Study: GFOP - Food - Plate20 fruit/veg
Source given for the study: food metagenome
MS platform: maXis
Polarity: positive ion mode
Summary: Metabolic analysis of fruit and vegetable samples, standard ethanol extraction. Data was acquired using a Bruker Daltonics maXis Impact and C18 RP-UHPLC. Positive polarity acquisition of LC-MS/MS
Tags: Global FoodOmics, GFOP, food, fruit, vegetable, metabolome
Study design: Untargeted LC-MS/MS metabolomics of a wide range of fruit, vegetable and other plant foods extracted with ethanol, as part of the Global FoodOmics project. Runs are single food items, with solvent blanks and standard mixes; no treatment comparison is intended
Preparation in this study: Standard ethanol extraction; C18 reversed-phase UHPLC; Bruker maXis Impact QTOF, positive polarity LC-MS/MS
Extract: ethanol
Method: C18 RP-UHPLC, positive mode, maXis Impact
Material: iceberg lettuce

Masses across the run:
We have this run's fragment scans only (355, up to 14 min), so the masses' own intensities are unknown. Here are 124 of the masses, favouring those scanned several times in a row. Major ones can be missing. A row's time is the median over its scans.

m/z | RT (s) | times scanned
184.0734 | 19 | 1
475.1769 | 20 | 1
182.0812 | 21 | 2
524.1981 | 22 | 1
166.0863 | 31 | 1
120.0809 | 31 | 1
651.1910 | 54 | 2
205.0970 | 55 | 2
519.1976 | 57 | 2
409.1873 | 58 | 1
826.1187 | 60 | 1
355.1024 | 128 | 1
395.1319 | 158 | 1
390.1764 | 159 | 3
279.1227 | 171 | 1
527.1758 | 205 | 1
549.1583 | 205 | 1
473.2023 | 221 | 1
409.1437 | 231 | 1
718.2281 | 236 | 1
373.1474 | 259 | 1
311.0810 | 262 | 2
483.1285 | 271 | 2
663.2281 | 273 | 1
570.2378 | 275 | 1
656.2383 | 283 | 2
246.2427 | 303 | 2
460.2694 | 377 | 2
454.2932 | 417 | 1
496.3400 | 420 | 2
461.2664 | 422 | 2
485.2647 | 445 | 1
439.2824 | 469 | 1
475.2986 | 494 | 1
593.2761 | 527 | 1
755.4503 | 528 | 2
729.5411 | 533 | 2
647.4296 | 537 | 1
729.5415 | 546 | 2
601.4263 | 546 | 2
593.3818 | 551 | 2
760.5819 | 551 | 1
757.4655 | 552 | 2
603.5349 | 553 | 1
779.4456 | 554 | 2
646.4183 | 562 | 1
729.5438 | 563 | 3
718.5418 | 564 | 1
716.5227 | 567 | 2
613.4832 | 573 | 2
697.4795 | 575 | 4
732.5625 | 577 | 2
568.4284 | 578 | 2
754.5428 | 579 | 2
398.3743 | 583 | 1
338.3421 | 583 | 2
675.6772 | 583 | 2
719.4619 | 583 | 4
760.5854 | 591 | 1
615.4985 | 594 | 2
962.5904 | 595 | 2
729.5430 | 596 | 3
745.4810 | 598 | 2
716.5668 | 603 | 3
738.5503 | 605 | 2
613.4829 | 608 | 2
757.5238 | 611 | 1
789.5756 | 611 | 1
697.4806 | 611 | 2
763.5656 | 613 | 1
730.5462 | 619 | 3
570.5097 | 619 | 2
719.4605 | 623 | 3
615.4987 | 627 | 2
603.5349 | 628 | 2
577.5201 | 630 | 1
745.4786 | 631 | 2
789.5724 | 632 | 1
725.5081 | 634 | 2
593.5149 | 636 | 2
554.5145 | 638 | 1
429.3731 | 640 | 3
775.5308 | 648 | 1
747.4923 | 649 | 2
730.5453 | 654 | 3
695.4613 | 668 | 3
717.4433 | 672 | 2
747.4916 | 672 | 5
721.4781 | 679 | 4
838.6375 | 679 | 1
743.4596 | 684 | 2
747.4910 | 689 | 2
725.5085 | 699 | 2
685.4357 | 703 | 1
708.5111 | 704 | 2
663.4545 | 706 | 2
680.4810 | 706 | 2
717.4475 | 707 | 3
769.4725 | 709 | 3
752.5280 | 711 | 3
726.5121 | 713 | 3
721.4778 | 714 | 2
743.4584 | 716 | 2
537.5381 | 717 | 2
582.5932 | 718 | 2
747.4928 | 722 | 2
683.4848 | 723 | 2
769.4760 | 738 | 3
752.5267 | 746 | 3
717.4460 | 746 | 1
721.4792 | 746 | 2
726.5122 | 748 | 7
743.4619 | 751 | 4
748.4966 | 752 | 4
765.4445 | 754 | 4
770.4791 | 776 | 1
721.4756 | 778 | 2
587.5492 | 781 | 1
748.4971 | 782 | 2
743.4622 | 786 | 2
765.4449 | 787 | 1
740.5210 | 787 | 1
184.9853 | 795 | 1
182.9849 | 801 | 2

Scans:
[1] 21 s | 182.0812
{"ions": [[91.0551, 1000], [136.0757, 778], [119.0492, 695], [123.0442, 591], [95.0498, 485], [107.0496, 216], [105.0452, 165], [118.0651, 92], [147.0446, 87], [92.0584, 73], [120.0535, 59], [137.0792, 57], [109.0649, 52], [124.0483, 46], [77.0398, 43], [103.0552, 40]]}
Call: C9H11NO3, seen as [M+H]+. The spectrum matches Tyrosine, NC(Cc1ccc(O)cc1)C(=O)O (MSI level 2). Belongs to Organic acids and derivatives > Carboxylic acids and derivatives.
Peak formulas, by exact mass: 147.0446: C9H7O2+ | 136.0757: C8H10NO+ tyrosine immonium | 123.0442: C7H7O2+ | 119.0492: C8H7O+ | 118.0651: C8H8N+ | 109.0649: C7H9O+ from *Cc1ccc(O)cc1 | 107.0496: C7H7O+ hydroxybenzyl | 103.0552: C8H7+ | 95.0498: C6H7O+ from *c1ccc(O)cc1 | 91.0551: C7H7+ benzyl/tropylium

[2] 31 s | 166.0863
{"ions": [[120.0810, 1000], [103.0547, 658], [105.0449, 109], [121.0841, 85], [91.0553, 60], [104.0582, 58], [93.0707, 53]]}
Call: Phenylalanine, C9H11NO2, [M+H]+, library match (level 2). SMILES C(=O)(O)C(N)Cc1ccccc1. Class: Organic acids and derivatives > Carboxylic acids and derivatives.
Peak formulas, by exact mass: 120.0810: C8H10N+ phenylalanine immonium | 103.0547: C8H7+ | 93.0707: C7H9+ from *Cc1ccccc1 | 91.0553: C7H7+ benzyl/tropylium

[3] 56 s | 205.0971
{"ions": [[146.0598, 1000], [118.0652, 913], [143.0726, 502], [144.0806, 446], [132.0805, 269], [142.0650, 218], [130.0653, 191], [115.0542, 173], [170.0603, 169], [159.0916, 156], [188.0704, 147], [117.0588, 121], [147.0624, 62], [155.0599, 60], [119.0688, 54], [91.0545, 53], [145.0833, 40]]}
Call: Neutral formula C11H12N2O2 ([M+H]+); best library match Tryptophan, SMILES NC(Cc1c[nH]c2ccccc12)C(=O)O. Class: Organoheterocyclic compounds / Indoles and derivatives.
Peak formulas, by exact mass: 188.0704: C11H10NO2+ | 170.0603: C11H8NO+ | 159.0916: C10H11N2+ tryptophan immonium | 146.0598: C9H8NO+ | 144.0806: C10H10N+ | 143.0726: C10H9N+• | 142.0650: C10H8N+ | 132.0805: C9H10N+ from *Cc1c[nH]c2ccccc12 | 130.0653: C9H8N+ indolylmethyl (quinolinium) | 118.0652: C8H8N+ from *c1c[nH]c2ccccc12 | 115.0542: C9H7+ | 91.0545: C7H7+

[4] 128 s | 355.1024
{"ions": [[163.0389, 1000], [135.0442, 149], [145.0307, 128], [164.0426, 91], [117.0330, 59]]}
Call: Level 2: Chlorogenic Acid | C16H18O9 | [M+H]+ | C1(O)(C(=O)O)CC(O)C(O)C(OC(=O)C=Cc2ccc(O)c(O)c2)C1 The isomer Cryptochlorogenic acid (O=C(C=Cc1ccc(O)c(O)c1)OC1C(O)CC(O)(C(=O)O)CC1O) fits about as well. Belongs to Organic oxygen compounds > Organooxygen compounds.
Peak formulas, by exact mass: 163.0389: C9H7O3+ | 135.0442: C8H7O2+ | 117.0330: C8H5O+

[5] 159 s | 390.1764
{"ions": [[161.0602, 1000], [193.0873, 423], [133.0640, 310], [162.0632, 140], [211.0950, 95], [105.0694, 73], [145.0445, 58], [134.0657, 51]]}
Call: Syringin, C17H24O9, [M+NH4]+, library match (level 2). SMILES COc1cc(C=CCO)cc(OC)c1OC1OC(CO)C(O)C(O)C1O No standard was run, so an isomer is possible. Belongs to Organic oxygen compounds > Organooxygen compounds.
Peak formulas, by exact mass: 161.0602: C10H9O2+ | 133.0640: C9H9O+ | 105.0694: C8H9+

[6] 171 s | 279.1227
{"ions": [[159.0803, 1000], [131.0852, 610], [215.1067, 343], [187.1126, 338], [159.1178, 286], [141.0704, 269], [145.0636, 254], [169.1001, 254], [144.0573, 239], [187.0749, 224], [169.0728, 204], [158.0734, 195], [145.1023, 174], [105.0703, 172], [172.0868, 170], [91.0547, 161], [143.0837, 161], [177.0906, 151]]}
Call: Tentatively 11-B,13-Dihydro-lactucin, CC1=C2C(=O)C=C(CO)C2C2OC(=O)C(C)C2C(O)C1 (C15H18O5, [M+H]+). Likely class: Lactones.
Peak formulas, by exact mass: 215.1067: C14H15O2+ | 187.1126: C13H15O+ | 187.0749: C12H11O2+ | 177.0906: C11H13O2+ | 159.1178: C12H15+ | 159.0803: C11H11O+ | 158.0734: C11H10O+• | 144.0573: C10H8O+• | 141.0704: C11H9+ | 131.0852: C10H11+ | 105.0703: C8H9+ | 91.0547: C7H7+
Possible structures for C15H18O5 [M+H]+ (probability): 11-B,13-Dihydro-lactucin, CC1=C2C(=O)C=C(CO)C2C2OC(=O)C(C)C2C(O)C1: 0.51 | CC1=CC(=O)C2=C(CO)CC(O)C3C(C)C(=O)OC3C12: 0.04 | not listed: 0.45

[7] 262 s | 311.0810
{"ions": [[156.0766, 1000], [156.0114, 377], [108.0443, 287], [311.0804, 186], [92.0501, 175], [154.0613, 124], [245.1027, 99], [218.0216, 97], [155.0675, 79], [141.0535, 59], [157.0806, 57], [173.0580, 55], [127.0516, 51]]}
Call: [M+H]+ of C12H14N4O4S, probably Sulfadimethoxine, COc1cc(NS(=O)(=O)c2ccc(N)cc2)nc(OC)n1. Likely class: Benzene and substituted derivatives.
Peak formulas, by exact mass: 311.0804: C12H15N4O4S+ precursor | 245.1027: C12H13N4O2+ | 156.0766: C6H10N3O2+ from *Nc1cc(OC)nc(OC)n1 | 156.0114: C6H6NO2S+ from *S(=O)(=O)c1ccc(N)cc1 | 154.0613: C6H8N3O2+ from *Nc1cc(OC)nc(OC)n1 | 108.0443: C6H6NO+ | 92.0501: C6H6N+ from *c1ccc(N)cc1
Possible structures for C12H14N4O4S [M+H]+ (probability): Sulfadimethoxine, COc1cc(NS(=O)(=O)c2ccc(N)cc2)nc(OC)n1: 0.79 | sulphamoprine, COc1cc(OC)nc(NS(=O)(=O)c2ccc(N)cc2)n1: 0.09 | Sulfadoxine, COc1ncnc(NS(=O)(=O)c2ccc(N)cc2)c1OC: 0.05 | not listed: 0.07

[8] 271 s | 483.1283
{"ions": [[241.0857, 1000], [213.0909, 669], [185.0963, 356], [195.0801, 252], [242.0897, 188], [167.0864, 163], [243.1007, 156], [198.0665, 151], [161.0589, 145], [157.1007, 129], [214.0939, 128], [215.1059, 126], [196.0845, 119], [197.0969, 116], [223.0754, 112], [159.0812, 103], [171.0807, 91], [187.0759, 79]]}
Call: Likely lactucopicrin, C=C1C(=O)OC2C3C(COC(=O)C(=O)O)=CC(=O)C3=C(C)CC(OC(=O)Cc3ccc(O)cc3)C12 or a close isomer (C25H22O10, [M+H]+).
Peak formulas, by exact mass: 243.1007: C15H15O3+ | 241.0857: C15H13O3+ | 223.0754: C15H11O2+ | 215.1059: C14H15O2+ | 213.0909: C14H13O2+ | 197.0969: C14H13O+ | 195.0801: C14H11O+ | 187.0759: C12H11O2+ | 185.0963: C13H13O+ | 171.0807: C12H11O+ | 167.0864: C13H11+ | 161.0589: C10H9O2+ | 159.0812: C11H11O+ | 157.1007: C12H13+
Possible structures for C25H22O10 [M+H]+ (probability): lactucopicrin, C=C1C(=O)OC2C3C(COC(=O)C(=O)O)=CC(=O)C3=C(C)CC(OC(=O)Cc3ccc(O)cc3)C12: 0.48 | not listed: 0.52

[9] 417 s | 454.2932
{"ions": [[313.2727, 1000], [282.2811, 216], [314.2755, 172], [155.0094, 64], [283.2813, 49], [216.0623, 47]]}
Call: Lipid: LPE 16:0 (C21H44NO7P, [M+H]+).

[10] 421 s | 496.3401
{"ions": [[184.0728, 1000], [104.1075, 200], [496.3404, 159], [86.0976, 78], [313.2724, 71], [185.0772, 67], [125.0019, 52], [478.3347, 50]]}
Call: lysophosphatidylcholine; LPC 16:0; C24H50NO7P; [M+H]+.
Peak formulas, by exact mass: 496.3404: C24H51NO7P+ precursor | 184.0728: C5H15NO4P+ | 104.1075: C5H14NO+

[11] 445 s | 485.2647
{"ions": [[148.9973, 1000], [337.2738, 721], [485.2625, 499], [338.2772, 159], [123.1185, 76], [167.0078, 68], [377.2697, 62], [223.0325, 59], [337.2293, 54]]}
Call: [M+Na]+ of C23H43O7P; a weak lead is CCCCCC=CCC=CCCCCCCCC(=O)OCC(O)COP(=O)(O)OCC or something close to it. Likely class: Glycerophospholipids.
Peak formulas, by exact mass: 485.2625: C23H43NaO7P+ precursor | 377.2697: C23H37O4+ | 337.2738: C21H37O3+ | 167.0078: C2H9NaO5P+ | 148.9973: C2H7NaO4P+
Possible structures for C23H43O7P [M+Na]+ (probability): CCCCCC=CCC=CCCCCCCCC(=O)OCC(O)COP(=O)(O)OCC: 0.35 | CCCCCC=CCC=CCCCCCCCC(=O)OCC(O)COP(=O)(OC)OC (in silico): 0.07 | not listed: 0.58

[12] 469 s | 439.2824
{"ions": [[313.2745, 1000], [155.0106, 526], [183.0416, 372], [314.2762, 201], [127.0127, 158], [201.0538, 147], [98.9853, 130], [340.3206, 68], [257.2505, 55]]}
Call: [M+H]+ of C21H43O7P; a weak lead is CCCCCCCCCCCCCCCC(=O)OCC(O)COP(=O)(O)OCC or something close to it. Likely class: Glycerophospholipids.
Peak formulas, by exact mass: 313.2745: C19H37O3+ | 183.0416: C5H12O5P+ | 155.0106: C3H8O5P+

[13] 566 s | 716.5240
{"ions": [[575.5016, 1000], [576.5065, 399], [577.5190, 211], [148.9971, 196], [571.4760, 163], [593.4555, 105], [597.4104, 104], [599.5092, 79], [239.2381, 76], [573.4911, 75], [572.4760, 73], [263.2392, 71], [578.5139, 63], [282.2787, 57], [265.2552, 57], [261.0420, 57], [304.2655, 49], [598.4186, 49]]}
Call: PE 34:2, C39H74NO8P, [M+H]+; phosphatidylethanolamine by its class-specific fragments.
Peak formulas, by exact mass: 593.4555: C32H66O7P+ | 577.5190: C37H69O4+ | 282.2787: C18H36NO+

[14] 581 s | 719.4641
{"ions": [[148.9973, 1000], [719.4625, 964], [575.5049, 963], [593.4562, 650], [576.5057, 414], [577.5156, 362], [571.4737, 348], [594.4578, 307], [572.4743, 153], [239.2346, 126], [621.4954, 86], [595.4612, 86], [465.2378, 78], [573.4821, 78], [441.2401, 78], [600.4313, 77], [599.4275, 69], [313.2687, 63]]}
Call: Likely the lipid PA 36:4 (C39H69O8P, [M+Na]+). This ion alone may not settle the call.
Peak formulas, by exact mass: 719.4625: C39H69NaO8P+ precursor | 593.4562: C32H66O7P+ | 575.5049: C37H67O4+ | 571.4737: C37H63O4+ | 465.2378: C23H39NaO6P+ | 441.2401: C23H38O6P+ | 148.9973: C2H7NaO4P+

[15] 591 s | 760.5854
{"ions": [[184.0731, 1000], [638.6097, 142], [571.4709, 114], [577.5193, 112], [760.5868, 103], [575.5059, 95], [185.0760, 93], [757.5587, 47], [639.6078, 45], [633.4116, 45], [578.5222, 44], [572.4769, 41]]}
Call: phosphatidylcholine; PC 34:1; C42H82NO8P; [M+H]+.
Peak formulas, by exact mass: 760.5868: C42H83NO8P+ precursor | 638.6097: C40H80NO4+ | 577.5193: C37H69O4+ | 184.0731: C5H15NO4P+

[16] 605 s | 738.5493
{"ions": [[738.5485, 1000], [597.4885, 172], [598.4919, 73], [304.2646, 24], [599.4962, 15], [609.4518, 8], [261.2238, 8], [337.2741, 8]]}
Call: Likely the lipid HexCer 34:1;O3 (C40H77NO9, [M+Na]+). This ion alone may not settle the call.
Peak formulas, by exact mass: 738.5485: C40H77NNaO9+ precursor | 597.4885: C39H65O4+ | 337.2741: C21H37O3+ | 304.2646: C20H34NO+

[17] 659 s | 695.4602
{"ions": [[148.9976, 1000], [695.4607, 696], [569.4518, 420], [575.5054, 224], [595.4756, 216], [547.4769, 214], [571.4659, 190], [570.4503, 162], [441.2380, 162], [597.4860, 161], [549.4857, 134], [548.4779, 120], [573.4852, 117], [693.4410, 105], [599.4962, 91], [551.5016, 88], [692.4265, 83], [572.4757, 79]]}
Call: [M+Na]+ of C37H69O8P: CCCCCCC=CCCCCCCCC(=O)OCC(COP(=O)(O)OCC)OC(=O)CCCCCCCC=CCCCCCC, or an isomer much like it. Likely class: Glycerophospholipids.
Peak formulas, by exact mass: 695.4607: C37H69NaO8P+ precursor | 597.4860: C37H66NaO4+ | 573.4852: C35H66NaO4+ | 549.4857: C33H66NaO4+ | 441.2380: C21H39NaO6P+ | 148.9976: C2H7NaO4P+
Possible structures for C37H69O8P [M+Na]+ (probability): CCCCCCC=CCCCCCCCC(=O)OCC(COP(=O)(O)OCC)OC(=O)CCCCCCCC=CCCCCCC: 0.33 | CCCCC=CCCCCCCCC(=O)OCC(COP(=O)(O)OCC)OC(=O)CCCCCCCC=CCCCCCCCC: 0.08 | CCCCCC=CCCCCCCCC(=O)OCC(COP(=O)(O)OCC)OC(=O)CCCCCCCC=CCCCCCCC: 0.07 | CCCCCCC=CCC=CCCCCCCCC(=O)OC(COC(=O)CCCCCCCCCCCC)COP(=O)(O)OCC: 0.05 | not listed: 0.47

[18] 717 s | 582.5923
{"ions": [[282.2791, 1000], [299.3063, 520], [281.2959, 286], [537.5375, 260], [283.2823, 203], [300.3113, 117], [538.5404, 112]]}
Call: Likely N-[2-(hexadecanoylamino)ethyl]octadecanamide, CCCCCCCCCCCCCCCCCC(=O)NCCNC(=O)CCCCCCCCCCCCCCC or a close isomer (C36H72N2O2, [M+NH4]+).
Peak formulas, by exact mass: 299.3063: C18H39N2O+ | 282.2791: C18H36NO+ | 281.2959: C18H37N2+

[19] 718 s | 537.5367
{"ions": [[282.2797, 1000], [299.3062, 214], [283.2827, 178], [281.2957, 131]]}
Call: [M+H]+ of C34H68N2O2; a weak lead is N-[2-(hexadecanoylamino)ethyl]hexadecanamide, CCCCCCCCCCCCCCCC(=O)NCCNC(=O)CCCCCCCCCCCCCCC or something close to it. Likely class: Fatty Acyls.
Peak formulas, by exact mass: 299.3062: C18H39N2O+ | 282.2797: C18H36NO+ | 281.2957: C18H37N2+

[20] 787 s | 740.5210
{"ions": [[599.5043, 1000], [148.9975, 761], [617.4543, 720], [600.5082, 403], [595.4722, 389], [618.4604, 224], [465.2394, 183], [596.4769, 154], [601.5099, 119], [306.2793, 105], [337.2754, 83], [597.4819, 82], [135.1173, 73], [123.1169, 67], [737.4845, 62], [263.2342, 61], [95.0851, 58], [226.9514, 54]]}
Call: Fragments are those of a phosphatidylethanolamine. Mass fits PE 36:4, C41H74NO8P, as [M+H]+.
Peak formulas, by exact mass: 617.4543: C34H66O7P+ | 599.5043: C39H67O4+ | 595.4722: C39H63O4+ | 306.2793: C20H36NO+ | 135.1173: C10H15+ | 123.1169: C9H15+ | 95.0851: C7H11+

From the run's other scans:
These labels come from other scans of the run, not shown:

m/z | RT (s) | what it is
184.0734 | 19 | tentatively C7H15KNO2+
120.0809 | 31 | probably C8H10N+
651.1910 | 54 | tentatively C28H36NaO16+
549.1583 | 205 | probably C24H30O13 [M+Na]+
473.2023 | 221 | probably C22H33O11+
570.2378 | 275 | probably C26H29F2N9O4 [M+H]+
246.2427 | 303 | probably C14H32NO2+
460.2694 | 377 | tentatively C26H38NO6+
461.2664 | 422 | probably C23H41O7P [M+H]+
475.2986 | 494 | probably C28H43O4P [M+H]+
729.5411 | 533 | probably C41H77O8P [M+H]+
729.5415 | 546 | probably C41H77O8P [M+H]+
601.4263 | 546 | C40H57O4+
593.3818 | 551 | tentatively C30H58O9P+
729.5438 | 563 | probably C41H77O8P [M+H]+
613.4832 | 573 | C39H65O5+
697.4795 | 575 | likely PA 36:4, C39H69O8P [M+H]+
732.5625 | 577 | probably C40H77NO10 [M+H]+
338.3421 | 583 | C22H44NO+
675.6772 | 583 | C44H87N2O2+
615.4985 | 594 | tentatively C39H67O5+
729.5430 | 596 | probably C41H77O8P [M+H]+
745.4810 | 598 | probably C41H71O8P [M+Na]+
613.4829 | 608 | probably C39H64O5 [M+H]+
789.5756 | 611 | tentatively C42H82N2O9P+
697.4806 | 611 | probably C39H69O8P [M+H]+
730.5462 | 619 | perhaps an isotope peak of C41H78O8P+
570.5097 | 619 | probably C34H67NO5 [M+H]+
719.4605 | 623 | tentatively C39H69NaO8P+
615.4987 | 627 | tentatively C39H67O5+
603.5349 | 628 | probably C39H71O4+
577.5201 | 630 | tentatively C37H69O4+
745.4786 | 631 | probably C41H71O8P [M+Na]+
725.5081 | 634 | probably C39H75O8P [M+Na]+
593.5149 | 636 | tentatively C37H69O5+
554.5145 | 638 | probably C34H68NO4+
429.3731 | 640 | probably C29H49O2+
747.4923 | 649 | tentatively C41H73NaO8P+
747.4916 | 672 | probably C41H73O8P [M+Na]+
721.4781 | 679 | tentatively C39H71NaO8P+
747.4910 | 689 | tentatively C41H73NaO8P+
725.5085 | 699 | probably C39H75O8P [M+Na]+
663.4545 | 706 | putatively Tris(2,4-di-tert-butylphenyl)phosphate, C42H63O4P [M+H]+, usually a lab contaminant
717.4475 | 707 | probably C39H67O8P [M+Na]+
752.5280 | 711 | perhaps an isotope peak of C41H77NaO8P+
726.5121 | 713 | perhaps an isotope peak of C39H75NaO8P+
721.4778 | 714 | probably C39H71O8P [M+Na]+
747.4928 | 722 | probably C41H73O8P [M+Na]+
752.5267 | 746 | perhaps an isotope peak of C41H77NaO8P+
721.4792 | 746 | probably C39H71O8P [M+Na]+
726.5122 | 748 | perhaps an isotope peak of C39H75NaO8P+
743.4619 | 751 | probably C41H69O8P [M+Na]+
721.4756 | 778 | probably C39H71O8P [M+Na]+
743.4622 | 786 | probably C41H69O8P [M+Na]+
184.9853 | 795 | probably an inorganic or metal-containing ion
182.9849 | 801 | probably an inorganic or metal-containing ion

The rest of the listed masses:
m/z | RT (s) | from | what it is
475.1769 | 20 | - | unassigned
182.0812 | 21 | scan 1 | putatively Tyrosine, C9H11NO3 [M+H]+
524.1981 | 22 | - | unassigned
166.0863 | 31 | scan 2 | putatively Phenylalanine, C9H11NO2 [M+H]+
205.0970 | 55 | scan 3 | putatively Tryptophan, C11H12N2O2 [M+H]+
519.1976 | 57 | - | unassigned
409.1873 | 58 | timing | probably [2M+H]+ of the molecule that gives 205.0970 (putatively Tryptophan)
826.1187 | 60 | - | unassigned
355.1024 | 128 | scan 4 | putatively Chlorogenic Acid or an isomer, C16H18O9 [M+H]+
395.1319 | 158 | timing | probably [M+Na]+ of the molecule that gives 390.1764 (putatively Syringin or an isomer)
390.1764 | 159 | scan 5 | putatively Syringin or an isomer, C17H24O9 [M+NH4]+
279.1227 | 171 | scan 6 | tentatively 11-B,13-Dihydro-lactucin, C15H18O5 [M+H]+
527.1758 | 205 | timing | probably [M+H]+ of the molecule that gives 549.1583 (C24H30O13)
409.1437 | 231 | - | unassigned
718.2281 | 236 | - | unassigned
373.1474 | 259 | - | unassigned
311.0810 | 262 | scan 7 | likely Sulfadimethoxine, C12H14N4O4S [M+H]+, often an added standard
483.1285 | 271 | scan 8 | likely lactucopicrin or an isomer, C25H22O10 [M+H]+
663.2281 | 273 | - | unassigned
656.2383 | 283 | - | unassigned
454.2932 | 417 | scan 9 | LPE 16:0, C21H44NO7P [M+H]+
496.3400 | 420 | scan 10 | LPC 16:0, C24H50NO7P [M+H]+
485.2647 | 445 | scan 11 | tentatively CCCCCC=CCC=CCCCCCCCC(=O)OCC(O)COP(=O)(O)OCC or an isomer, C23H43O7P [M+Na]+
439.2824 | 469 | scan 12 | tentatively CCCCCCCCCCCCCCCC(=O)OCC(O)COP(=O)(O)OCC or an isomer, C21H43O7P [M+H]+
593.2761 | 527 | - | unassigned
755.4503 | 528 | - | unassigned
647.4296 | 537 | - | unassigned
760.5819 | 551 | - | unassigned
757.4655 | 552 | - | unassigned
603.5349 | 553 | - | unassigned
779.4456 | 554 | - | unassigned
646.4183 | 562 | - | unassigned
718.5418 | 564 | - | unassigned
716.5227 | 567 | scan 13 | PE 34:2, C39H74NO8P [M+H]+
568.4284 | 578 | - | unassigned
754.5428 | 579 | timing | probably [M+Na]+ of the molecule that gives 732.5625 (C40H77NO10)
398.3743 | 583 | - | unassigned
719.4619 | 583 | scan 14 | likely PA 36:4, C39H69O8P [M+Na]+
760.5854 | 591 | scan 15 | PC 34:1, C42H82NO8P [M+H]+
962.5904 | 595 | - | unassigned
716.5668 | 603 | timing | probably [M+H]+ of the molecule that gives 738.5503 (likely HexCer 34:1;O3)
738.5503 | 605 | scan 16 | likely HexCer 34:1;O3, C40H77NO9 [M+Na]+
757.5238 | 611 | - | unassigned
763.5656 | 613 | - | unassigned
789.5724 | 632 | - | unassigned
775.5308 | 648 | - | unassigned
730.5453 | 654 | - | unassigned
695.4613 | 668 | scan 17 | CCCCCCC=CCCCCCCCC(=O)OCC(COP(=O)(O)OCC)OC(=O)CCCCCCCC=CCCCCCC or an isomer, C37H69O8P [M+Na]+
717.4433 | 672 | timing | probably [M+2Na-H]+ of the molecule that gives 695.4613 (C37H69O8P)
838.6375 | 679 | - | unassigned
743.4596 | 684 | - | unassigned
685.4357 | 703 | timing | probably [M+Na]+ of the molecule that gives 663.4545 (putatively Tris(2,4-di-tert-butylphenyl)phosphate), usually a lab contaminant
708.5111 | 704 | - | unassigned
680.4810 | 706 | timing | probably [M+NH4]+ of the molecule that gives 663.4545 (putatively Tris(2,4-di-tert-butylphenyl)phosphate), usually a lab contaminant
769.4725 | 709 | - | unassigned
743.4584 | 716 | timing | probably [M+2Na-H]+ of the molecule that gives 721.4778 (C39H71O8P)
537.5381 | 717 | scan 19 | tentatively N-[2-(hexadecanoylamino)ethyl]hexadecanamide or an isomer, C34H68N2O2 [M+H]+, usually a lab contaminant
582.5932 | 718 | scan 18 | likely N-[2-(hexadecanoylamino)ethyl]octadecanamide or an isomer, C36H72N2O2 [M+NH4]+, usually a lab contaminant
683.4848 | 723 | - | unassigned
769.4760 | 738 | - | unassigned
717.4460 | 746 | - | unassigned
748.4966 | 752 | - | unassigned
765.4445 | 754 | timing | probably [M+2Na-H]+ of the molecule that gives 743.4619 (C41H69O8P)
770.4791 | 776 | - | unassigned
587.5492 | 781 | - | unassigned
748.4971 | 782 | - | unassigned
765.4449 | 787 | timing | probably [M+2Na-H]+ of the molecule that gives 743.4622 (C41H69O8P)
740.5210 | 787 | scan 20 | PE 36:4, C41H74NO8P [M+H]+

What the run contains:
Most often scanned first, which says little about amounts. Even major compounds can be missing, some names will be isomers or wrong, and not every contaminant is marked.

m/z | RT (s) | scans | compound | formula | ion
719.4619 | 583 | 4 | likely PA 36:4 | C39H69O8P | [M+Na]+
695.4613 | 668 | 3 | CCCCCCC=CCCCCCCCC(=O)OCC(COP(=O)(O)OCC)OC(=O)CCCCCCCC=CCCCCCC or an isomer | C37H69O8P | [M+Na]+
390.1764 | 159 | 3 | putatively Syringin or an isomer | C17H24O9 | [M+NH4]+
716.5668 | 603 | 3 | likely HexCer 34:1;O3 | C40H77NO9 | probably [M+H]+
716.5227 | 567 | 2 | PE 34:2 | C39H74NO8P | [M+H]+
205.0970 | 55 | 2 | putatively Tryptophan | C11H12N2O2 | [M+H]+
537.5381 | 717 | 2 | tentatively N-[2-(hexadecanoylamino)ethyl]hexadecanamide or an isomer, usually a lab contaminant | C34H68N2O2 | [M+H]+
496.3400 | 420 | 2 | LPC 16:0 | C24H50NO7P | [M+H]+
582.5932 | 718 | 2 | likely N-[2-(hexadecanoylamino)ethyl]octadecanamide or an isomer, usually a lab contaminant | C36H72N2O2 | [M+NH4]+
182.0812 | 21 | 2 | putatively Tyrosine | C9H11NO3 | [M+H]+
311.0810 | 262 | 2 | likely Sulfadimethoxine, often an added standard | C12H14N4O4S | [M+H]+
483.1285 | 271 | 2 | likely lactucopicrin or an isomer | C25H22O10 | [M+H]+
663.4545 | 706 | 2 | putatively Tris(2,4-di-tert-butylphenyl)phosphate, usually a lab contaminant | C42H63O4P | [M+H]+
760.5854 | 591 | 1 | PC 34:1 | C42H82NO8P | [M+H]+
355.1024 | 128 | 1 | putatively Chlorogenic Acid or an isomer | C16H18O9 | [M+H]+
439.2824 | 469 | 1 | tentatively CCCCCCCCCCCCCCCC(=O)OCC(O)COP(=O)(O)OCC or an isomer | C21H43O7P | [M+H]+
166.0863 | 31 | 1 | putatively Phenylalanine | C9H11NO2 | [M+H]+
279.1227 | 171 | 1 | tentatively 11-B,13-Dihydro-lactucin | C15H18O5 | [M+H]+
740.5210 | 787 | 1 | PE 36:4 | C41H74NO8P | [M+H]+
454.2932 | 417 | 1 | LPE 16:0 | C21H44NO7P | [M+H]+
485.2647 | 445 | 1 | tentatively CCCCCC=CCC=CCCCCCCCC(=O)OCC(O)COP(=O)(O)OCC or an isomer | C23H43O7P | [M+Na]+